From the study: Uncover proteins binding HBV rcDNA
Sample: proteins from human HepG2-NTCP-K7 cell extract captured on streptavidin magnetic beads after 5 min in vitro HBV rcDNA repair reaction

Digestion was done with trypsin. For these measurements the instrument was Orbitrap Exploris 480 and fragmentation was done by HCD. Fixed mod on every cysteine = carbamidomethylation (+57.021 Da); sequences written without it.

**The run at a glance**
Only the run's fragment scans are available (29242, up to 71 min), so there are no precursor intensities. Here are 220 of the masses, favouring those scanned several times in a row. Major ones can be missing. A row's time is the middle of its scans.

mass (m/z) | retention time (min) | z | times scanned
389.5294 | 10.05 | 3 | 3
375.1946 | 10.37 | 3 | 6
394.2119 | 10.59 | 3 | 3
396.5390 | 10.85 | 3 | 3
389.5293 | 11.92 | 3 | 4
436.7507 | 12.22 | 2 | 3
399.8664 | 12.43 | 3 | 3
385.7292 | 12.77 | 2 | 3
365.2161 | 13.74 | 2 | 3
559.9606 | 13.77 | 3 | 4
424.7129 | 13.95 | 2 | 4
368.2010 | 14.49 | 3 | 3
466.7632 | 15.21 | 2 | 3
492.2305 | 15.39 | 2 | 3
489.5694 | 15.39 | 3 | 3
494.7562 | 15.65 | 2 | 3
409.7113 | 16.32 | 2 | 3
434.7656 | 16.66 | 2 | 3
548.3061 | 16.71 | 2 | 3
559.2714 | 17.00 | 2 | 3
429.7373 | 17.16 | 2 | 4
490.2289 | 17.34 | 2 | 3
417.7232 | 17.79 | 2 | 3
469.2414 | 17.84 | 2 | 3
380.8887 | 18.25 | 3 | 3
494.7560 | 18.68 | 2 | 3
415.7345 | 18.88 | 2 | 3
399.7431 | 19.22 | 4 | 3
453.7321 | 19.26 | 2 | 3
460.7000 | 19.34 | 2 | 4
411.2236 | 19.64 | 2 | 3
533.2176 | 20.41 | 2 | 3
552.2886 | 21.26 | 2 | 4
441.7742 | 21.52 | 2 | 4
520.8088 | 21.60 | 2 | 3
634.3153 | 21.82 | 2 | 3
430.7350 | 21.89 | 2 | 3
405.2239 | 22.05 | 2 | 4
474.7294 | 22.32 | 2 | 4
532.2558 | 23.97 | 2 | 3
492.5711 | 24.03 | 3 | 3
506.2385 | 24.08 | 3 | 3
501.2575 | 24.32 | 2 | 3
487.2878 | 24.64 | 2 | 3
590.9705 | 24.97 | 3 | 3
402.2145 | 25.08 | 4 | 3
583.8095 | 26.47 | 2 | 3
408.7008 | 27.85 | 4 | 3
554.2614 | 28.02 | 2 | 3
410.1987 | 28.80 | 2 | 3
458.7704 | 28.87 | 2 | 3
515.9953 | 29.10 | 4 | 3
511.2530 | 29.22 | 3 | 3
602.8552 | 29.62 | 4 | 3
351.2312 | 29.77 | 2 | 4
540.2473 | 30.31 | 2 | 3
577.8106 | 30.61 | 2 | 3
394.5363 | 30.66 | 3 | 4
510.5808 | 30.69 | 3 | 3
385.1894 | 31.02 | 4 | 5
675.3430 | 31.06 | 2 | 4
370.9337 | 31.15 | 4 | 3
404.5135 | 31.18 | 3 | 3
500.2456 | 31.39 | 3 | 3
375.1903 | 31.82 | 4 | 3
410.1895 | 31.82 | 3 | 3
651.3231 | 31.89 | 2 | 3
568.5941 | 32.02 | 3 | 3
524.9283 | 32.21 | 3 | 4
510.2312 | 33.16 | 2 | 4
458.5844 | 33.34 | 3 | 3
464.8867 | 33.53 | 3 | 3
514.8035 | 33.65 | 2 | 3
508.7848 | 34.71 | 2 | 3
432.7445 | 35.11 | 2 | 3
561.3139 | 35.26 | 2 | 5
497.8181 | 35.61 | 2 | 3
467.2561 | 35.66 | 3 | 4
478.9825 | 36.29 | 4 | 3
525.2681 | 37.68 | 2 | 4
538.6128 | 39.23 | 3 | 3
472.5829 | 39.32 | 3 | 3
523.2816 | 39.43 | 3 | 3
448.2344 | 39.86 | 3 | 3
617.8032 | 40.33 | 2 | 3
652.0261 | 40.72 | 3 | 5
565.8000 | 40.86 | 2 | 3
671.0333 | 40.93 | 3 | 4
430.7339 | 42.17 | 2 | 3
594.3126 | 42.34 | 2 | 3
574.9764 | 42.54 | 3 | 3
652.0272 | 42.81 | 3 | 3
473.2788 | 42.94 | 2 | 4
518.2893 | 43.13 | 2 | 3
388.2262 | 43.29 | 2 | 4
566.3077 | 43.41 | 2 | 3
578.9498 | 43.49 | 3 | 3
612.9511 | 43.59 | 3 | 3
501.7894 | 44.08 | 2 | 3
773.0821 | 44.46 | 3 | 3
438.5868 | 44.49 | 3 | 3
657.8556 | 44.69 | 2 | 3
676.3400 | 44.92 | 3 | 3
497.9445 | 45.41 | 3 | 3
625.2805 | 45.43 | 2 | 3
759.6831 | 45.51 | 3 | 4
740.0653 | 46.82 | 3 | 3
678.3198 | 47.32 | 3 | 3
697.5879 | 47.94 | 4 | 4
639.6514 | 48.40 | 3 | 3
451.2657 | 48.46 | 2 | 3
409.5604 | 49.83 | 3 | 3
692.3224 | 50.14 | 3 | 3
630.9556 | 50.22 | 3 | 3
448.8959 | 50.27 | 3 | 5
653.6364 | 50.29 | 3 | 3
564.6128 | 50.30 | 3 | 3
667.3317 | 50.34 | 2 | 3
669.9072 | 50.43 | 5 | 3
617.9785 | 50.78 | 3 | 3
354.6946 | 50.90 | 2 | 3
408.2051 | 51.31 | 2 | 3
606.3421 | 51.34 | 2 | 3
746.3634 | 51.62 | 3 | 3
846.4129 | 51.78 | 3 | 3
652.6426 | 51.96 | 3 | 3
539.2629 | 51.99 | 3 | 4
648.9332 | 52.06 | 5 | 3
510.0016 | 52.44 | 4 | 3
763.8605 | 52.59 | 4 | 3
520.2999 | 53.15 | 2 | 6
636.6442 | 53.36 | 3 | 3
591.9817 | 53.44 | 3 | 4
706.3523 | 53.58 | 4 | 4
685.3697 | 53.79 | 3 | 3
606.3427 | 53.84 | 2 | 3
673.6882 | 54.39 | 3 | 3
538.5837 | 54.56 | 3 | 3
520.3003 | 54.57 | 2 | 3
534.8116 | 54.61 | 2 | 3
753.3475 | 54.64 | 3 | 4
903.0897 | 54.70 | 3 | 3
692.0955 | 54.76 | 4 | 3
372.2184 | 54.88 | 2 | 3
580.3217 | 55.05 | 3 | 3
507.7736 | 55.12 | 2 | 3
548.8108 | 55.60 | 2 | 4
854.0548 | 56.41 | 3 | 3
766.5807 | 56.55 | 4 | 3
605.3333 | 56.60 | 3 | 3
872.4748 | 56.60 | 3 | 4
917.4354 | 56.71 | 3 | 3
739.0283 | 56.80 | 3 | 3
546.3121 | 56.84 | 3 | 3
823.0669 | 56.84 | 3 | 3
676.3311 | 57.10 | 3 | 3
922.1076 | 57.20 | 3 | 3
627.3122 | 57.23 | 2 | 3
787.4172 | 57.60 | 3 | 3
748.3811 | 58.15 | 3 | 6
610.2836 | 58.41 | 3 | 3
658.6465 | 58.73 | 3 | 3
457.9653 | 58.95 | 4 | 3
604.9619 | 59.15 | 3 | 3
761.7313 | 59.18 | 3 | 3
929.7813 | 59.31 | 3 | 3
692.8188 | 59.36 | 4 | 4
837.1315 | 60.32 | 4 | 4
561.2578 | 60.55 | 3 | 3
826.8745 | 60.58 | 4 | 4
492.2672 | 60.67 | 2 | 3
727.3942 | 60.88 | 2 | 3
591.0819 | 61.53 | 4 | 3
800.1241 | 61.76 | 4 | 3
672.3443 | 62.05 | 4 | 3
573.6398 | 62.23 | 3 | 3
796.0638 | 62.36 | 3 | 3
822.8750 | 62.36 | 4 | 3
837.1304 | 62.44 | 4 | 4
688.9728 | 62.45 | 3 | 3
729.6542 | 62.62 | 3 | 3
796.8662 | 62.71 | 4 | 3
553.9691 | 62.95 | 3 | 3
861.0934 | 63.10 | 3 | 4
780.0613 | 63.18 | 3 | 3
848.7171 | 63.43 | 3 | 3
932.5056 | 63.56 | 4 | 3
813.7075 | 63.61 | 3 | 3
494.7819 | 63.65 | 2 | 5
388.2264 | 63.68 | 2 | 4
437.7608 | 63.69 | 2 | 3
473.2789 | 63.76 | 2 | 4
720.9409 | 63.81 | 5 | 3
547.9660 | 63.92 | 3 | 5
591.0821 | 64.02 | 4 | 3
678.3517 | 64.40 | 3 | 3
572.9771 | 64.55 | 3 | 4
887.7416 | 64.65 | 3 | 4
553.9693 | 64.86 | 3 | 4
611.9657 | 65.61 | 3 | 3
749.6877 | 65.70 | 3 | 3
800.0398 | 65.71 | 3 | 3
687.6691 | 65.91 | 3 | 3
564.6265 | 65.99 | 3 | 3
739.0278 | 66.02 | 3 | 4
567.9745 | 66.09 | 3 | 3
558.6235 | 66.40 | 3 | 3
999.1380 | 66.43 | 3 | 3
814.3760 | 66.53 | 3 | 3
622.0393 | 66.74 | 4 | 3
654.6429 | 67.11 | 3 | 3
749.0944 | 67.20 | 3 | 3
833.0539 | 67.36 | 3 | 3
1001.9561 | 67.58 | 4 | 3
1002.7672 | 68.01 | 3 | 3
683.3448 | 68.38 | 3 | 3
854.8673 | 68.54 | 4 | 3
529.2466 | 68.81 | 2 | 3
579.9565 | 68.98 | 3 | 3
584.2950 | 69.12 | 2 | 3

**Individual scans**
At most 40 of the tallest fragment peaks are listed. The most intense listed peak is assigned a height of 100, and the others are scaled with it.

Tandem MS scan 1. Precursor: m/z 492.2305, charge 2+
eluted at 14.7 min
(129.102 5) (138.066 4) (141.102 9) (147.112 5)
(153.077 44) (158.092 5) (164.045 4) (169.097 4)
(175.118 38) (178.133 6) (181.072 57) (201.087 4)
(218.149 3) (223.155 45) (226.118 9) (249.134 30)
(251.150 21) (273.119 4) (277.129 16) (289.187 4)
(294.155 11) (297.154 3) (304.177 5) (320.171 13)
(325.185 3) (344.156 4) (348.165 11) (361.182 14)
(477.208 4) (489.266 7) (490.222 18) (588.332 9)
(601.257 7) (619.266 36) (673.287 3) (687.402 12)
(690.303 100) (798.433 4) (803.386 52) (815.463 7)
Peak labels: 175.118: y1; 361.182: y3; 490.222: y4; 619.266: y5; 690.303: y6; 803.386: y7; 181.072: b1; 294.155: b2; 158.092: y1-NH3; 273.119: y2-NH3; 344.156: y3-NH3; 601.257: y5-H2O; 153.077: a1; 201.087: AE internal
Candidates: {"(+43.01)-HIAEEADR": "highly likely"}
Source protein: Tropomyosin alpha-4 chain (TPM4, P67936) (or a close relative)

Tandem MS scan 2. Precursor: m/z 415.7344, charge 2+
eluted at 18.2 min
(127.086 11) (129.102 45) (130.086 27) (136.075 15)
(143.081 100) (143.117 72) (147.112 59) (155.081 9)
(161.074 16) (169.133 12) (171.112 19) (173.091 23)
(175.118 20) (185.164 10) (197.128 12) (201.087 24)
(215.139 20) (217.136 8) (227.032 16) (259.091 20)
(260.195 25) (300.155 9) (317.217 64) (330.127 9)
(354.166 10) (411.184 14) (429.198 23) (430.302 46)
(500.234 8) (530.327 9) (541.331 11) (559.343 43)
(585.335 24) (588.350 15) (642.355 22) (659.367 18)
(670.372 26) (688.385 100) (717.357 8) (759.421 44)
Peak labels: 147.112: y1; 260.195: y2; 317.217: y3; 430.302: y4; 559.343: y5; 688.385: y6; 759.421: y7; 143.081: b2; 129.102: y1-H2O; 130.086: y1-NH3; 541.331: y5-H2O; 670.372: y6-H2O; 143.117: IG-CO internal; 171.112: IG internal; 173.091: AE-CO internal; 201.087: AE internal; 259.091: EE internal; 300.155: EIG internal; 330.127: AEE internal; 429.198: EEIG internal
Candidates: {"AAEEIGIK": "almost certain"}
Source protein: C-1-tetrahydrofolate synthase, cytoplasmic (MTHFD1, P11586)

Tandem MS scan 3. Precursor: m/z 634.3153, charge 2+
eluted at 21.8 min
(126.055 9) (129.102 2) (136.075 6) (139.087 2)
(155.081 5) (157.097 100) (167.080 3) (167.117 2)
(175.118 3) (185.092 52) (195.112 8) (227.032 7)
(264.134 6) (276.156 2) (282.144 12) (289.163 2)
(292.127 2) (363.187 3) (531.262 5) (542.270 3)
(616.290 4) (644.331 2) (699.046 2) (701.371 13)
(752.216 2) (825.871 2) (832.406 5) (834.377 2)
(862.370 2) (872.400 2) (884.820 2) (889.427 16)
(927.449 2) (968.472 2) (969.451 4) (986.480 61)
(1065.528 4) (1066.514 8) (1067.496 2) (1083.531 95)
Peak labels: 175.118: y1; 289.163: y2; 531.262: y4; 701.371: y6; 832.406: y7; 889.427: y8; 986.480: y9; 1083.531: y10; 542.270: y10++; 185.092: b2; 282.144: b3; 872.400: y8-NH3; 969.451: y9-NH3; 1066.514: y10-NH3; 167.080: b2-H2O; 264.134: b3-H2O; 834.377: b9-NH3; 157.097: a2; 155.081: PG internal; 167.117: PP-CO internal; 195.112: PP internal
Candidates: {"SPPPGMGLNQNR": "almost certain"}
Source protein: Splicing factor, proline- and glutamine-rich (SFPQ, P23246)

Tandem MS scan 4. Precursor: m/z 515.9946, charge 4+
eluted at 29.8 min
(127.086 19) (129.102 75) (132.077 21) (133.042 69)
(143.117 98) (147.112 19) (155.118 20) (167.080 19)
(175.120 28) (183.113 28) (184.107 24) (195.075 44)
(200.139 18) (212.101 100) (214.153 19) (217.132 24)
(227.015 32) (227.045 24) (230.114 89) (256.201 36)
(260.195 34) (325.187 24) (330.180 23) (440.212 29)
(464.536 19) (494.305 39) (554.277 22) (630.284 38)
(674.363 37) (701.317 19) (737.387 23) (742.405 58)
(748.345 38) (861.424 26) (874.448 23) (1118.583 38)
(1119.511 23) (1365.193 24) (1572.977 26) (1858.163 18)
Peak labels: 147.112: y1; 260.195: y2; 494.305: y4; 737.387: y6; 874.448: y7; 1118.583: y9; 230.114: b2; 129.102: y1-H2O; 212.101: b2-H2O; 325.187: PNL internal; 440.212: PNLD internal; 133.042: C(cam) immonium
Candidates: {"TQPNLDNCPFHDQPHLK": "highly likely"}
Source protein: Cystatin-C (CST3, P01034)

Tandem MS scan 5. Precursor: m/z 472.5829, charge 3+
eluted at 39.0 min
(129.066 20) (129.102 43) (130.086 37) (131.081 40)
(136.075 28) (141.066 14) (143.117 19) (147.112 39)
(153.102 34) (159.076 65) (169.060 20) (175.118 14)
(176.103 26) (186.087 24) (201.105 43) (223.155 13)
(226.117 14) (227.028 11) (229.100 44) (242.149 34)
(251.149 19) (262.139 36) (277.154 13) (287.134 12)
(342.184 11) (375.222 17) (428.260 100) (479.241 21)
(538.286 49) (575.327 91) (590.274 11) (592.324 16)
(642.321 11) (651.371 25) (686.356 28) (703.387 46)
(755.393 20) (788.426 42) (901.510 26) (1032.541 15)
Peak labels: 147.112: y1; 262.139: y2; 375.222: y3; 538.286: y4; 651.371: y5; 788.426: y6; 901.510: y7; 159.076: b2; 287.134: b3; 129.102: y1-H2O; 130.086: y1-NH3; 141.066: b2-H2O; 131.081: a2; 342.184: PMI internal; 479.241: PMIH internal; 592.324: PMIHI internal; 755.393: PMIHIY internal; 136.075: Y immonium
Candidates: {"TGQPMIHIYLDK": "almost certain"}
Source protein: RNA-binding protein EWS (EWSR1, Q01844)

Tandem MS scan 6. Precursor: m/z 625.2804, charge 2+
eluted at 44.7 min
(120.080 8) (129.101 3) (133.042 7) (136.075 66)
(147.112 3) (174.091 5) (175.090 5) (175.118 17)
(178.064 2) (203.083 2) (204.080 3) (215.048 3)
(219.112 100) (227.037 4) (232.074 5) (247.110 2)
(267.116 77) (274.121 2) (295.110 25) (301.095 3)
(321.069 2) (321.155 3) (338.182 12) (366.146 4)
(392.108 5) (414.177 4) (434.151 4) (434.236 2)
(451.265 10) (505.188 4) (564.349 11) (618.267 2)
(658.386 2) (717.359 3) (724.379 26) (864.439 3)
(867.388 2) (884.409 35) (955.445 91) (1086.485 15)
Peak labels: 175.118: y1; 338.182: y2; 451.265: y3; 564.349: y4; 724.379: y5; 884.409: y6; 955.445: y7; 1086.485: y8; 295.110: b2; 366.146: b3; 321.155: y2-NH3; 434.236: y3-NH3; 867.388: y6-NH3; 267.116: a2; 175.090: MA-CO internal; 203.083: MA internal; 204.080: AC-CO internal; 232.074: AC internal; 274.121: CL internal; 321.069: CC internal; 392.108: ACC internal; 434.151: CCL internal; 505.188: ACCL internal; 133.042: C(cam) immonium; 136.075: Y immonium
Candidates: {"YMACCLLYR": "almost certain"}
Source protein: Tubulin alpha-1A chain (TUBA1A, Q71U36) (or a close relative)

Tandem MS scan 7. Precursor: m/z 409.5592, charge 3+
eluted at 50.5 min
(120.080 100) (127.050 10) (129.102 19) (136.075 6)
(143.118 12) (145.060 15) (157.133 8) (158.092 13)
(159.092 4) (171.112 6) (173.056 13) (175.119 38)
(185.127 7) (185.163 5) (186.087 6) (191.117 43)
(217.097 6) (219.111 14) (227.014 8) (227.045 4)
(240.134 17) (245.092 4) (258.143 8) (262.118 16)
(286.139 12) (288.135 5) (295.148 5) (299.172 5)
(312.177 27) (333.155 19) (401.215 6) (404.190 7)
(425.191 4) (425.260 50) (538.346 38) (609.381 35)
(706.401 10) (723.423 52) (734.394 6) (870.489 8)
Peak labels: 175.119: y1; 312.177: y2; 425.260: y3; 538.346: y4; 609.381: y5; 723.423: y6; 870.489: y7; 173.056: b2; 286.139: b3; 158.092: y1-NH3; 295.148: y2-NH3; 706.401: y6-NH3; 145.060: a2; 258.143: a3; 143.118: GL-CO internal; 157.133: LA-CO internal; 171.112: GL internal; 185.127: LA internal; 186.087: NA internal; 191.117: AF-CO internal; 219.111: AF internal; 262.118: FN internal; 299.172: NAL internal; 333.155: AFN internal; 404.190: AFNA internal; 120.080: F immonium
Candidates: {"DGLAFNALIHR": "almost certain"}
Source protein: Alpha-actinin-4 (ACTN4, O43707) (or a close relative)

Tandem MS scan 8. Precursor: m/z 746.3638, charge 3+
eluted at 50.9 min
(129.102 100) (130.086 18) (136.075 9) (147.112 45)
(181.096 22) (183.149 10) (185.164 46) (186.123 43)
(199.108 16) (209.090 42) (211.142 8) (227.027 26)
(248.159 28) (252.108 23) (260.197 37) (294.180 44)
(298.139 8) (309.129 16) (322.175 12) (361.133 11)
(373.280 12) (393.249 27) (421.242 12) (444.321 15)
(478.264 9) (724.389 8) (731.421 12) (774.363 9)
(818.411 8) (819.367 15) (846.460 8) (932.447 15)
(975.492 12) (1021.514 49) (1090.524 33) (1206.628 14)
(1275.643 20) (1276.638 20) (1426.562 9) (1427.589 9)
Peak labels: 147.112: y1; 260.197: y2; 373.280: y3; 444.321: y4; 731.421: y7; 846.460: y8; 975.492: y9; 1090.524: y10; 1275.643: y12; 129.102: y1-H2O; 130.086: y1-NH3; 819.367: y15-NH3++; 209.090: b2-H2O; 322.175: b3-H2O; 421.242: b4-H2O; 478.264: b5-H2O; 199.108: a2; 361.133: GSTD internal; 136.075: Y immonium; 1276.638: y12 isotope
Candidates: {"EPIVGSTDYGKDEDSAEALLK": "highly likely"}
Source protein: Spectrin alpha chain, non-erythrocytic 1 (SPTAN1, Q13813)

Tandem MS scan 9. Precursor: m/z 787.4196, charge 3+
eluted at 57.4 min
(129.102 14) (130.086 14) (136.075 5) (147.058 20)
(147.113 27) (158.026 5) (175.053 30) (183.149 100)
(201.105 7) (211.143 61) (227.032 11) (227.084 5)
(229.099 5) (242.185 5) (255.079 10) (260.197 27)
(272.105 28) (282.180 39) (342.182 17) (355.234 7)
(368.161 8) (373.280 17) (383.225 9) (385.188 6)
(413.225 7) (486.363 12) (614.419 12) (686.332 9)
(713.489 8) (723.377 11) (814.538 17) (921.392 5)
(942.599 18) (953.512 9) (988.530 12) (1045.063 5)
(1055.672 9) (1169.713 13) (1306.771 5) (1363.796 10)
Peak labels: 147.113: y1; 260.197: y2; 373.280: y3; 486.363: y4; 614.419: y5; 713.489: y6; 814.538: y7; 942.599: y8; 1055.672: y9; 1169.713: y10; 1306.771: y11; 1363.796: y12; 988.530: y18++; 1045.063: y19++; 175.053: b1; 272.105: b2; 385.188: b3; 129.102: y1-H2O; 130.086: y1-NH3; 242.185: y2-H2O; 147.058: a1; 183.149: PL-CO internal; 211.143: PL internal; 282.180: PLA internal; 355.234: QLL internal; 383.225: PLAT internal
Candidates: {"(+43.01)-MPLATSTDHGHNLQTVQLLIK": "highly likely"}
Source protein: Spectrin beta chain, non-erythrocytic 1 (SPTBN1, Q01082)

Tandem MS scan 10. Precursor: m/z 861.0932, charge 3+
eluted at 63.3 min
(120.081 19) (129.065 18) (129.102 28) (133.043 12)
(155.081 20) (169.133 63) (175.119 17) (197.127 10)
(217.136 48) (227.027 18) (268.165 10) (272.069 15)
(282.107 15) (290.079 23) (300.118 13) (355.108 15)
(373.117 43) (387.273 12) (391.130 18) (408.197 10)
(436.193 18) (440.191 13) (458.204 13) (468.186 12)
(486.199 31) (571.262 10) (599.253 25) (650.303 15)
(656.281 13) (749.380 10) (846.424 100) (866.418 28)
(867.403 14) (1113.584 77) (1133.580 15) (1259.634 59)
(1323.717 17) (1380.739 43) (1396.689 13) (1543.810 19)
Peak labels: 175.119: y1; 650.303: y5; 749.380: y6; 846.424: y7; 1113.584: y10; 1323.717: y12; 1380.739: y13; 1543.810: y14; 290.079: b2; 391.130: b3; 272.069: b2-H2O; 373.117: b3-H2O; 486.199: b4-H2O; 155.081: GP internal; 169.133: VP-CO internal; 197.127: VP internal; 268.165: GPI internal; 436.193: PSNH internal; 599.253: PSNHY internal; 656.281: PSNHYG internal; 133.043: C(cam) immonium
Candidates: {"ECTIVPSNHYGPIPGIPVGTMWR": "highly likely"}
Source protein: E3 ubiquitin-protein ligase UHRF1 (UHRF1, Q96T88)

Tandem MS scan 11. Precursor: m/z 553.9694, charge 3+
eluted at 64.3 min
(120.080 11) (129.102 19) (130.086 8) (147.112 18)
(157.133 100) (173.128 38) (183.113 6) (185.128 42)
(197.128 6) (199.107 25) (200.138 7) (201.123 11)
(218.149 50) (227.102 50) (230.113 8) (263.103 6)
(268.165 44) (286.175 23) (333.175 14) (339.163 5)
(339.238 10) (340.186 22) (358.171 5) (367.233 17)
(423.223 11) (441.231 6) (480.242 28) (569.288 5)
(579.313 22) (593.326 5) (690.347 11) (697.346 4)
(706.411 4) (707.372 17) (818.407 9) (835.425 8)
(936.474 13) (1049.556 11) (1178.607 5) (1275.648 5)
Peak labels: 147.112: y1; 218.149: y2; 333.175: y3; 480.242: y4; 579.313: y5; 707.372: y6; 835.425: y7; 936.474: y8; 1049.556: y9; 1178.607: y10; 1275.648: y11; 185.128: b2; 286.175: b3; 129.102: y1-H2O; 130.086: y1-NH3; 200.138: y2-H2O; 201.123: y2-NH3; 690.347: y6-NH3; 818.407: y7-NH3; 268.165: b3-H2O; 367.233: b4-H2O; 593.326: b6-H2O; 706.411: b7-H2O; 157.133: a2; 197.128: VP internal; 199.107: PE-CO internal; 227.102: PE internal; 230.113: TQ internal; 263.103: FD internal; 340.186: PEL internal; 358.171: TQQ internal; 441.231: PELT internal; 569.288: PELTQ internal; 697.346: PELTQQ internal; 120.080: F immonium
Candidates: {"ALTVPELTQQVFDAK": "almost certain"}
Source protein: Tubulin beta chain (TUBB, P07437)

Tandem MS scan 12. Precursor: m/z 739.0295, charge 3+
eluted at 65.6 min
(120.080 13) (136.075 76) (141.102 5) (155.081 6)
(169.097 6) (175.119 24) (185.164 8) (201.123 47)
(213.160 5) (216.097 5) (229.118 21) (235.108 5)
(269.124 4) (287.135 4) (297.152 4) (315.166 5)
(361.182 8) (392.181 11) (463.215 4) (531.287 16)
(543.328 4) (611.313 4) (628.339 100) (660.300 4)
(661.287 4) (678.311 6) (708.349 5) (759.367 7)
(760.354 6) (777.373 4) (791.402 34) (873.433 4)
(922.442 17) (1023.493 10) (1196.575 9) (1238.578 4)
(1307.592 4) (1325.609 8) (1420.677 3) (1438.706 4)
Peak labels: 175.119: y1; 361.182: y3; 531.287: y5; 628.339: y6; 791.402: y7; 922.442: y8; 1023.493: y9; 1238.578: y12; 1325.609: y13; 1438.706: y14; 229.118: b2; 392.181: b3; 463.215: b4; 678.311: b6; 777.373: b7; 611.313: y6-NH3; 1307.592: y13-H2O; 1420.677: y14-H2O; 660.300: b6-H2O; 661.287: b6-NH3; 759.367: b7-H2O; 760.354: b7-NH3; 873.433: b8-NH3; 201.123: a2; 155.081: PG internal; 185.164: VL-CO internal; 213.160: VL internal; 216.097: NT internal; 235.108: YA internal; 269.124: ANT-H2O internal; 287.135: ANT internal; 297.152: NTV-H2O internal; 315.166: NTV internal; 136.075: Y immonium
Candidates: {"DLYANTVLSGGTTMYPGIADR": "almost certain"}
Source protein: Actin, cytoplasmic 2 (ACTG1, P63261) (or a close relative)

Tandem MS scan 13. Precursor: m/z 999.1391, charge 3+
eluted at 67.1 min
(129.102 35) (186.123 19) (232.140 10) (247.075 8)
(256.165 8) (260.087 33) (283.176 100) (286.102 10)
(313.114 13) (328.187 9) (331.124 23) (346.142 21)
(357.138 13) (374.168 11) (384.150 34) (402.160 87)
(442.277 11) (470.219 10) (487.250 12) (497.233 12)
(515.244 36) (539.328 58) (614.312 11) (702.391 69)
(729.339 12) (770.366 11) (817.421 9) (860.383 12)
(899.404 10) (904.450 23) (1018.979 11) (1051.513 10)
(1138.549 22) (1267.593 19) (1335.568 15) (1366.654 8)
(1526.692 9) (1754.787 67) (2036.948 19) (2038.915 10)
Peak labels: 232.140: y2; 442.277: y4; 539.328: y5; 702.391: y6; 817.421: y7; 904.450: y8; 1051.513: y9; 1138.549: y10; 1267.593: y11; 1366.654: y12; 1526.692: y13; 1754.787: y15; 2036.948: y18; 1018.979: y18++; 260.087: b3; 331.124: b4; 402.160: b5; 515.244: b6; 614.312: b7; 729.339: b8; 860.383: b9; 313.114: b4-H2O; 384.150: b5-H2O; 497.233: b6-H2O; 374.168: a5; 487.250: a6; 186.123: GK internal; 247.075: DM internal; 256.165: AAI internal; 283.176: PGK internal; 328.187: IVD internal; 346.142: VDM internal
Candidates: {"SGDAAIVDMVPGKPMCVESFSDYPPLGR": "almost certain"}
Source protein: Elongation factor 1-alpha 1 (EEF1A1, P68104) (or a close relative)

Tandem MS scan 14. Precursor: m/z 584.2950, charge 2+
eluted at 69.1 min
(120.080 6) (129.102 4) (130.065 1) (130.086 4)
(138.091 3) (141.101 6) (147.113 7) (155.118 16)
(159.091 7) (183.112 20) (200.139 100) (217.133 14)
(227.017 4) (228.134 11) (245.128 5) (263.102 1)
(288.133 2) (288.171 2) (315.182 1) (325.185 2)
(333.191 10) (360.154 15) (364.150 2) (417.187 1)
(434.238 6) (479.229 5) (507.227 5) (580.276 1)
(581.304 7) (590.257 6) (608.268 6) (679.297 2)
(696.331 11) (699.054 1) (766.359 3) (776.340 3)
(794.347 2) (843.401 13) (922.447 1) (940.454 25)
Peak labels: 147.113: y1; 333.191: y2; 434.238: y3; 581.304: y4; 696.331: y5; 843.401: y6; 940.454: y7; 228.134: b2; 325.185: b3; 129.102: y1-H2O; 130.086: y1-NH3; 315.182: y2-H2O; 922.447: y7-H2O; 200.139: a2; 217.133: PF-CO internal; 245.128: PF internal; 263.102: FD internal; 288.133: TW internal; 360.154: PFD internal; 364.150: DFT internal; 608.268: PFDFT internal; 794.347: PFDFTW internal; 120.080: F immonium; 159.091: W immonium
Candidates: {"NLPFDFTWK": "almost certain"}
Source protein: Heterogeneous nuclear ribonucleoprotein M (HNRNPM, P52272)

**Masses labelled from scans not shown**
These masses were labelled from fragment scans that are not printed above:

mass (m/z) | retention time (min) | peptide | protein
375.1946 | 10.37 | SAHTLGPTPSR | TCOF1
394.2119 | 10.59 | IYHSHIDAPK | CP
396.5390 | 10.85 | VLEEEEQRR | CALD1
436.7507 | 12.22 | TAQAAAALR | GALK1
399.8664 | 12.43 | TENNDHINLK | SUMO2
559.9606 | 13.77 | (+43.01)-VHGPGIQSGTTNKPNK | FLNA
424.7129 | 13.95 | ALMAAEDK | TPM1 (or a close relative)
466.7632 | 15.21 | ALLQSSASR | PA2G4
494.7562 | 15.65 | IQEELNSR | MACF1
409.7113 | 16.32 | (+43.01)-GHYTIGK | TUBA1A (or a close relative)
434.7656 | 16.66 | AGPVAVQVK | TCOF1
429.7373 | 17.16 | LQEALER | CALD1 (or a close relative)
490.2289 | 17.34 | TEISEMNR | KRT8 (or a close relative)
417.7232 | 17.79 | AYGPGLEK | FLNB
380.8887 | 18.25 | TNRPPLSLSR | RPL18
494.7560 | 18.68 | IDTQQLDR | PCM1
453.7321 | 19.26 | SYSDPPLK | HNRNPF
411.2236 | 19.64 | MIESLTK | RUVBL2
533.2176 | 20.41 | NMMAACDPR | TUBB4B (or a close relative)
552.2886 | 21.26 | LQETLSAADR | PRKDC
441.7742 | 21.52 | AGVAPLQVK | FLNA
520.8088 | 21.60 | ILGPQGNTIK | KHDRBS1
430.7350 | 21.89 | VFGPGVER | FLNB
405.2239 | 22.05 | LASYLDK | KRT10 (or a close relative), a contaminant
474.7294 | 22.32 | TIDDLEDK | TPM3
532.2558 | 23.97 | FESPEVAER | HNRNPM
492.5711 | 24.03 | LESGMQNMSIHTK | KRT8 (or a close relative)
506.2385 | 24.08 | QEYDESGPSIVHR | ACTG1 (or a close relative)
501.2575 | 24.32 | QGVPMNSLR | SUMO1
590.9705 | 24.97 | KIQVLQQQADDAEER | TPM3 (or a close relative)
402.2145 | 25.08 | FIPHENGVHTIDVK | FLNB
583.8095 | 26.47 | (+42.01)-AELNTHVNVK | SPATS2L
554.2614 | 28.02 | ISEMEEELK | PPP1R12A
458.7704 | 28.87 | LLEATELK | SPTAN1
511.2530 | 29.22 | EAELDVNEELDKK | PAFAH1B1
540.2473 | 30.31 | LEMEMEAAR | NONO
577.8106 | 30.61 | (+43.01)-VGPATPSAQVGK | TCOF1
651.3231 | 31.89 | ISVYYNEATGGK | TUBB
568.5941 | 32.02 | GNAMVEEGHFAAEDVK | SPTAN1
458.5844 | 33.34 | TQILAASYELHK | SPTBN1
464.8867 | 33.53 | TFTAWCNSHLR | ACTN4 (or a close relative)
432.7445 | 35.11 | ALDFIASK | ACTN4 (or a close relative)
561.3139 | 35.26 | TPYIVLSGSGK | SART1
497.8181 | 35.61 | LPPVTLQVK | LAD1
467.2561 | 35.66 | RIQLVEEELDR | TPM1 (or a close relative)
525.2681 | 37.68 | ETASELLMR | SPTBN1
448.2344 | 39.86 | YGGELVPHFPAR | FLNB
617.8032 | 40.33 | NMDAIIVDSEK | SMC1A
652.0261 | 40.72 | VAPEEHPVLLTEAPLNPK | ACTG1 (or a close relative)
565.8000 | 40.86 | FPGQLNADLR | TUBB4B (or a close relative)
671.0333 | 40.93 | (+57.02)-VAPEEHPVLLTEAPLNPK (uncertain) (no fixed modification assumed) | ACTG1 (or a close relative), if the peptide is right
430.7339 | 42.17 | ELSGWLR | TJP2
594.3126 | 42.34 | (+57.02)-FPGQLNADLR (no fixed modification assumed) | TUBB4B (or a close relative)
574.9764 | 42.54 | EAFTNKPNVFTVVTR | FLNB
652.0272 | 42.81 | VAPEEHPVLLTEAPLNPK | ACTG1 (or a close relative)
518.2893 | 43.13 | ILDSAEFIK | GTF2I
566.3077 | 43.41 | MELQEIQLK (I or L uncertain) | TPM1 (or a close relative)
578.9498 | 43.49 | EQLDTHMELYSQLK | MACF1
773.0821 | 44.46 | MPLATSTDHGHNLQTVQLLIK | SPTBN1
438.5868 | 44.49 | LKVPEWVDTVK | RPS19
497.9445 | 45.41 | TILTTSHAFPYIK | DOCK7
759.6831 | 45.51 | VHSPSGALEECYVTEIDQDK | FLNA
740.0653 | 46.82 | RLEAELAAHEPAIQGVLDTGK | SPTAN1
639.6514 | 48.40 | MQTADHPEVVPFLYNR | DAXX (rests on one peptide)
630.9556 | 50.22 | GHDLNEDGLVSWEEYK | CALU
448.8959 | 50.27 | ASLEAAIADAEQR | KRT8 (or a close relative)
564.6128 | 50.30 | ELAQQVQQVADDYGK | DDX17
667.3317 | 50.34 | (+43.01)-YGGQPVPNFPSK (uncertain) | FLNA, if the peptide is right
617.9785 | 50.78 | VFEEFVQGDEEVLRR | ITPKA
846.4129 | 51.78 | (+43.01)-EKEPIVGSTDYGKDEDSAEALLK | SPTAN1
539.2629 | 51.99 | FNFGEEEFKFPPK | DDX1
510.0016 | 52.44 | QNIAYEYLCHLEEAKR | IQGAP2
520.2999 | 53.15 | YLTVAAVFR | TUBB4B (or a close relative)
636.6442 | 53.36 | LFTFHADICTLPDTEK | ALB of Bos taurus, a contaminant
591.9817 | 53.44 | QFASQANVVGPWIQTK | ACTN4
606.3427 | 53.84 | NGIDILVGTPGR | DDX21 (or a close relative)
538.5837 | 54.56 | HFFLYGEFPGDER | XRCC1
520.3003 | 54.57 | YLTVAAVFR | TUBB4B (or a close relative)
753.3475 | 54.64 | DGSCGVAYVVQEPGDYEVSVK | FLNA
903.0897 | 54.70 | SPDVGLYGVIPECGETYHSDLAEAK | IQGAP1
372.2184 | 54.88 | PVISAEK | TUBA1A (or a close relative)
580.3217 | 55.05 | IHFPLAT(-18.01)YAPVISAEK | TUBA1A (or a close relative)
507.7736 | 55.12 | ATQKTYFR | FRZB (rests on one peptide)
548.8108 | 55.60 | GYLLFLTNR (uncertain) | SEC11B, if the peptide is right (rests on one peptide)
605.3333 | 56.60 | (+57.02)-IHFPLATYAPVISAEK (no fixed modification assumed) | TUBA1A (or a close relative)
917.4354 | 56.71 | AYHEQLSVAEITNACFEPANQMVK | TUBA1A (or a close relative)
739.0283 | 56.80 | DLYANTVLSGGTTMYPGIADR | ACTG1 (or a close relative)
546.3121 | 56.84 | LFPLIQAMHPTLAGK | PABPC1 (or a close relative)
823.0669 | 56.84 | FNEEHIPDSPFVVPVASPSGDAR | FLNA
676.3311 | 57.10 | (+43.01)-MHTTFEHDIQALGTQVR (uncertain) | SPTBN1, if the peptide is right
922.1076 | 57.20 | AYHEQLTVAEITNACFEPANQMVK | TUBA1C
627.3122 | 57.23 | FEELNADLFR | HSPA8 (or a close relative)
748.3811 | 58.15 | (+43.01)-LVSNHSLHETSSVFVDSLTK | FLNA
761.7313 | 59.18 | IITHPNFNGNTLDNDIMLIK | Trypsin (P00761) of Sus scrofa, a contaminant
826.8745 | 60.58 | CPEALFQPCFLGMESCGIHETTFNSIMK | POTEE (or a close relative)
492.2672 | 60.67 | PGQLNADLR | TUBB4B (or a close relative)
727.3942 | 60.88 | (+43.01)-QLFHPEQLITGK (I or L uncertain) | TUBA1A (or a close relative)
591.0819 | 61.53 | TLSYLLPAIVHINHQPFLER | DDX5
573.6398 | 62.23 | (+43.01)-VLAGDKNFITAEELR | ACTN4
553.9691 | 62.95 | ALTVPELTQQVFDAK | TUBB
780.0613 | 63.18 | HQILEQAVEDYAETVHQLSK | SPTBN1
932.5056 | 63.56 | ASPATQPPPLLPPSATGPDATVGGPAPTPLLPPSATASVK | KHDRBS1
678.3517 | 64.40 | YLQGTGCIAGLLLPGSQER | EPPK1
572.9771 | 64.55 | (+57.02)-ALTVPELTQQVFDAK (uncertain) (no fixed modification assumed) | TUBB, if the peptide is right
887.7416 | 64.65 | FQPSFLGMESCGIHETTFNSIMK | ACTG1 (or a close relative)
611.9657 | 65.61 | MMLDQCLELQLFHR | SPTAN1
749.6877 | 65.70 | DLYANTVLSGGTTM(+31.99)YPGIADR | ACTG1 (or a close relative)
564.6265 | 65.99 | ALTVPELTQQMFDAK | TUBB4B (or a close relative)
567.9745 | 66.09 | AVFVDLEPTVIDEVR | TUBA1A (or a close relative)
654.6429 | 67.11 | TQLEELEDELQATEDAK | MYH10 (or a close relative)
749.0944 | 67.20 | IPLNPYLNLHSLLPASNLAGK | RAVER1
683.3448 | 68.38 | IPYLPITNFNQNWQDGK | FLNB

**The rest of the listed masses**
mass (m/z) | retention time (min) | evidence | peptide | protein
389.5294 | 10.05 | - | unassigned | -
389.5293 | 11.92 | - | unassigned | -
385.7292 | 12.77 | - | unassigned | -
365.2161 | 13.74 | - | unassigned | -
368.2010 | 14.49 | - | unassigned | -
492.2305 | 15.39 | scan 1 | (+43.01)-HIAEEADR | TPM4 (or a close relative)
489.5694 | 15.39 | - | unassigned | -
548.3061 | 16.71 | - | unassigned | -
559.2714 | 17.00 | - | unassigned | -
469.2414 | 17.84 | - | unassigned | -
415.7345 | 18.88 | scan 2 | AAEEIGIK | MTHFD1
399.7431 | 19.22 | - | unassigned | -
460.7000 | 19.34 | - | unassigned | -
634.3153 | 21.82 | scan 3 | SPPPGMGLNQNR | SFPQ
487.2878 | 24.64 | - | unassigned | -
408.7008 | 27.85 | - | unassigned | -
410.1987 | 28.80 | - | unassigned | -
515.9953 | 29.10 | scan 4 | TQPNLDNCPFHDQPHLK | CST3
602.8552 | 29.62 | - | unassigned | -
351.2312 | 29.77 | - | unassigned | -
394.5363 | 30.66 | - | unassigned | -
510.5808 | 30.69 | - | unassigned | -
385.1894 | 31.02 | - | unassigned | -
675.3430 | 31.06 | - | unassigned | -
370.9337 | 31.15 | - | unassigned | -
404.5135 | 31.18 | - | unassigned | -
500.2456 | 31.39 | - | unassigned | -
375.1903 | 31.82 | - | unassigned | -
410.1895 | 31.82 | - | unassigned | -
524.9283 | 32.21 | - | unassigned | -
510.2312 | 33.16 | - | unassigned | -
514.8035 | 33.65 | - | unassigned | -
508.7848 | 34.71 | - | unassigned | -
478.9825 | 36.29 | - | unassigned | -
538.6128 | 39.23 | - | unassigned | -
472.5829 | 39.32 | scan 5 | TGQPMIHIYLDK | EWSR1
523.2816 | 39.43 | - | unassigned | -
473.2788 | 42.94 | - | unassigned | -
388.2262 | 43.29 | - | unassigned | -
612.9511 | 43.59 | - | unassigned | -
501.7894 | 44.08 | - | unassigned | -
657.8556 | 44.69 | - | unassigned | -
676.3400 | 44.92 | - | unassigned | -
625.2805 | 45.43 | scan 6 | YMACCLLYR | TUBA1A (or a close relative)
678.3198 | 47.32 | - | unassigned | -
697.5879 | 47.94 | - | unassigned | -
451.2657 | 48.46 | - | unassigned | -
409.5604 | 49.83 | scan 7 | DGLAFNALIHR | ACTN4 (or a close relative)
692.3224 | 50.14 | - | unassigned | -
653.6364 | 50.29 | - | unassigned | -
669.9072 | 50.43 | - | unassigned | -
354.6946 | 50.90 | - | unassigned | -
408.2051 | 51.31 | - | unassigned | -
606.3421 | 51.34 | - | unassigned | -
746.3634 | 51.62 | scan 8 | EPIVGSTDYGKDEDSAEALLK | SPTAN1
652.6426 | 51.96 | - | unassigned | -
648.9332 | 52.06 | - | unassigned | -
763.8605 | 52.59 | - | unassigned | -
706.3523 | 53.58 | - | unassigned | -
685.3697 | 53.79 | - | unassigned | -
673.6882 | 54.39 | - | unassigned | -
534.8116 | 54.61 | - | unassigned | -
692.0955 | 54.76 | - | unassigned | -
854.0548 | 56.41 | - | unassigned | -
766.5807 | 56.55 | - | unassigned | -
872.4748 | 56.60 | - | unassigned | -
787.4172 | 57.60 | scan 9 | (+43.01)-MPLATSTDHGHNLQTVQLLIK | SPTBN1
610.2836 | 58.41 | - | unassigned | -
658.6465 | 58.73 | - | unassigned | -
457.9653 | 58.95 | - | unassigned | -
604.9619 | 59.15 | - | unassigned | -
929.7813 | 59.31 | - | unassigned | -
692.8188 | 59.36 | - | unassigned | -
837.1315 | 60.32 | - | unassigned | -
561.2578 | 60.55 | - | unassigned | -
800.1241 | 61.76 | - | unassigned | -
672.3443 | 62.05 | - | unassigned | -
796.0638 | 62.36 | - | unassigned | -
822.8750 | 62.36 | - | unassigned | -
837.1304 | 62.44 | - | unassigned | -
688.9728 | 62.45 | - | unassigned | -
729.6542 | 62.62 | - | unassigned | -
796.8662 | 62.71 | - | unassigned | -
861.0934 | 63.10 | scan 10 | ECTIVPSNHYGPIPGIPVGTMWR | UHRF1
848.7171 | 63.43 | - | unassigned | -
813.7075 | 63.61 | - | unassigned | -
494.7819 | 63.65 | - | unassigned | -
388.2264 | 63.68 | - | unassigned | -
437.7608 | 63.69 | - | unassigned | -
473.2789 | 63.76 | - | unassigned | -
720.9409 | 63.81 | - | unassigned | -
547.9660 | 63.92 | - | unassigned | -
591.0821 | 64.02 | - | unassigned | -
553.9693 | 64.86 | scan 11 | ALTVPELTQQVFDAK | TUBB
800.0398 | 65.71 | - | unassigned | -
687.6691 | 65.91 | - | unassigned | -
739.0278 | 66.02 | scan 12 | DLYANTVLSGGTTMYPGIADR | ACTG1 (or a close relative)
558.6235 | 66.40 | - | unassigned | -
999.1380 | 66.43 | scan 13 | SGDAAIVDMVPGKPMCVESFSDYPPLGR | EEF1A1 (or a close relative)
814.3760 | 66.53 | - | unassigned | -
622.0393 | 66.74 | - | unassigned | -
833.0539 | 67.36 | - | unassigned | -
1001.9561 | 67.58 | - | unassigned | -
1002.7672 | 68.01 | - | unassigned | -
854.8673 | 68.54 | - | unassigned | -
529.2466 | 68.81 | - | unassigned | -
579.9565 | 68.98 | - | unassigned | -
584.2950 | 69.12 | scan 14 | NLPFDFTWK | HNRNPM

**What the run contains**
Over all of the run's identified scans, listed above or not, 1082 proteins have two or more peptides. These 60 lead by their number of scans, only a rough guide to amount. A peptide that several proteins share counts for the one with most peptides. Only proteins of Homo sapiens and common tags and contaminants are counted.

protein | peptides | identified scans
Spectrin alpha chain, non-erythrocytic 1 (SPTAN1, Q13813) | 231 | 451
Spectrin beta chain, non-erythrocytic 1 (SPTBN1, Q01082) | 199 | 383
Filamin-A (FLNA, P21333) | 174 | 348
Actin, cytoplasmic 2 (ACTG1, P63261) (or a close relative) | 87 | 305
Alpha-actinin-4 (ACTN4, O43707) | 110 | 273
Filamin-B (FLNB, O75369) | 144 | 254
Desmoplakin (DSP, P15924) | 165 | 248
Tubulin beta-4B chain (TUBB4B, P68371) | 55 | 172
DNA-dependent protein kinase catalytic subunit (PRKDC, P78527) | 136 | 164
Plectin (PLEC, Q15149) | 140 | 160
Tubulin alpha-1A chain (TUBA1A, Q71U36) (or a close relative) | 59 | 158
Myosin-10 (MYH10, P35580) | 109 | 154
Epiplakin (EPPK1, P58107) | 107 | 147
Microtubule-actin cross-linking factor 1, isoforms 1/2/3/4/5 (MACF1, Q9UPN3) | 133 | 142
Keratin, type II cytoskeletal 8 (KRT8, P05787) | 51 | 124
Coronin-1C (CORO1C, Q9ULV4) | 47 | 103
Ras GTPase-activating-like protein IQGAP1 (IQGAP1, P46940) | 70 | 99
Caldesmon (CALD1, Q05682) | 59 | 95
Tropomyosin alpha-1 chain (TPM1, P09493) | 43 | 92
Unconventional myosin-XVIIIa (MYO18A, Q92614) | 76 | 91
Cytoplasmic dynein 1 heavy chain 1 (DYNC1H1, Q14204) | 80 | 86
Myosin-9 (MYH9, P35579) | 67 | 85
Fascin (FSCN1, Q16658) | 44 | 84
Elongation factor 1-alpha 1 (EEF1A1, P68104) (or a close relative) | 32 | 80
Villin-1 (VIL1, P09327) | 46 | 77
Calumenin (CALU, O43852) | 34 | 73
Albumin (ALB, P02769, Bos taurus), a common contaminant | 45 | 71
Heterogeneous nuclear ribonucleoprotein M (HNRNPM, P52272) | 42 | 65
Heat shock cognate 71 kDa protein (HSPA8, P11142) | 36 | 64
Keratin, type I cytoskeletal 18 (KRT18, P05783) | 30 | 64
Ras GTPase-activating-like protein IQGAP2 (IQGAP2, Q13576) | 50 | 62
Splicing factor, proline- and glutamine-rich (SFPQ, P23246) | 35 | 57
Dedicator of cytokinesis protein 7 (DOCK7, Q96N67) | 46 | 54
Myosin light chain kinase, smooth muscle (MYLK, Q15746) | 50 | 53
Neuroblast differentiation-associated protein AHNAK (AHNAK, Q09666) | 48 | 52
Pericentriolar material 1 protein (PCM1, Q15154) | 45 | 52
General transcription factor II-I (GTF2I, P78347) | 39 | 51
Tropomyosin alpha-4 chain (TPM4, P67936) | 25 | 51
Prelamin-A/C (LMNA, P02545) | 37 | 49
Treacle protein (TCOF1, Q13428) | 36 | 48
Poly [ADP-ribose] polymerase 1 (PARP1, P09874) | 34 | 48
Ladinin-1 (LAD1, O00515) | 30 | 47
U5 small nuclear ribonucleoprotein 200 kDa helicase (SNRNP200, O75643) | 42 | 46
Stalled ribosome sensor GCN1 (GCN1, Q92616) | 41 | 45
KH domain-containing, RNA-binding, signal transduction-associated protein 1 (KHDRBS1, Q07666) | 20 | 44
Probable ATP-dependent RNA helicase DDX17 (DDX17, Q92841) | 33 | 43
Acetyl-CoA carboxylase 1 (ACACA, Q13085) | 40 | 41
LIM domain and actin-binding protein 1 (LIMA1, Q9UHB6) | 37 | 41
Paternally-expressed gene 3 protein (PEG3, Q9GZU2) | 35 | 41
Pre-mRNA-processing-splicing factor 8 (PRPF8, Q6P2Q9) | 38 | 40
Clathrin heavy chain 1 (CLTC, Q00610) | 35 | 40
Matrin-3 (MATR3, P43243) | 27 | 40
Dynamin-2 (DNM2, P50570) | 28 | 38
Centrosomal protein of 131 kDa (CEP131, Q9UPN4) | 34 | 36
Drebrin (DBN1, Q16643) | 21 | 36
C-1-tetrahydrofolate synthase, cytoplasmic (MTHFD1, P11586) | 30 | 35
Septin-9 (SEPTIN9, Q9UHD8) | 29 | 35
Nucleolar RNA helicase 2 (DDX21, Q9NR30) | 28 | 35
X-ray repair cross-complementing protein 5 (XRCC5, P13010) | 23 | 35
DNA topoisomerase 2-alpha (TOP2A, P11388) | 31 | 34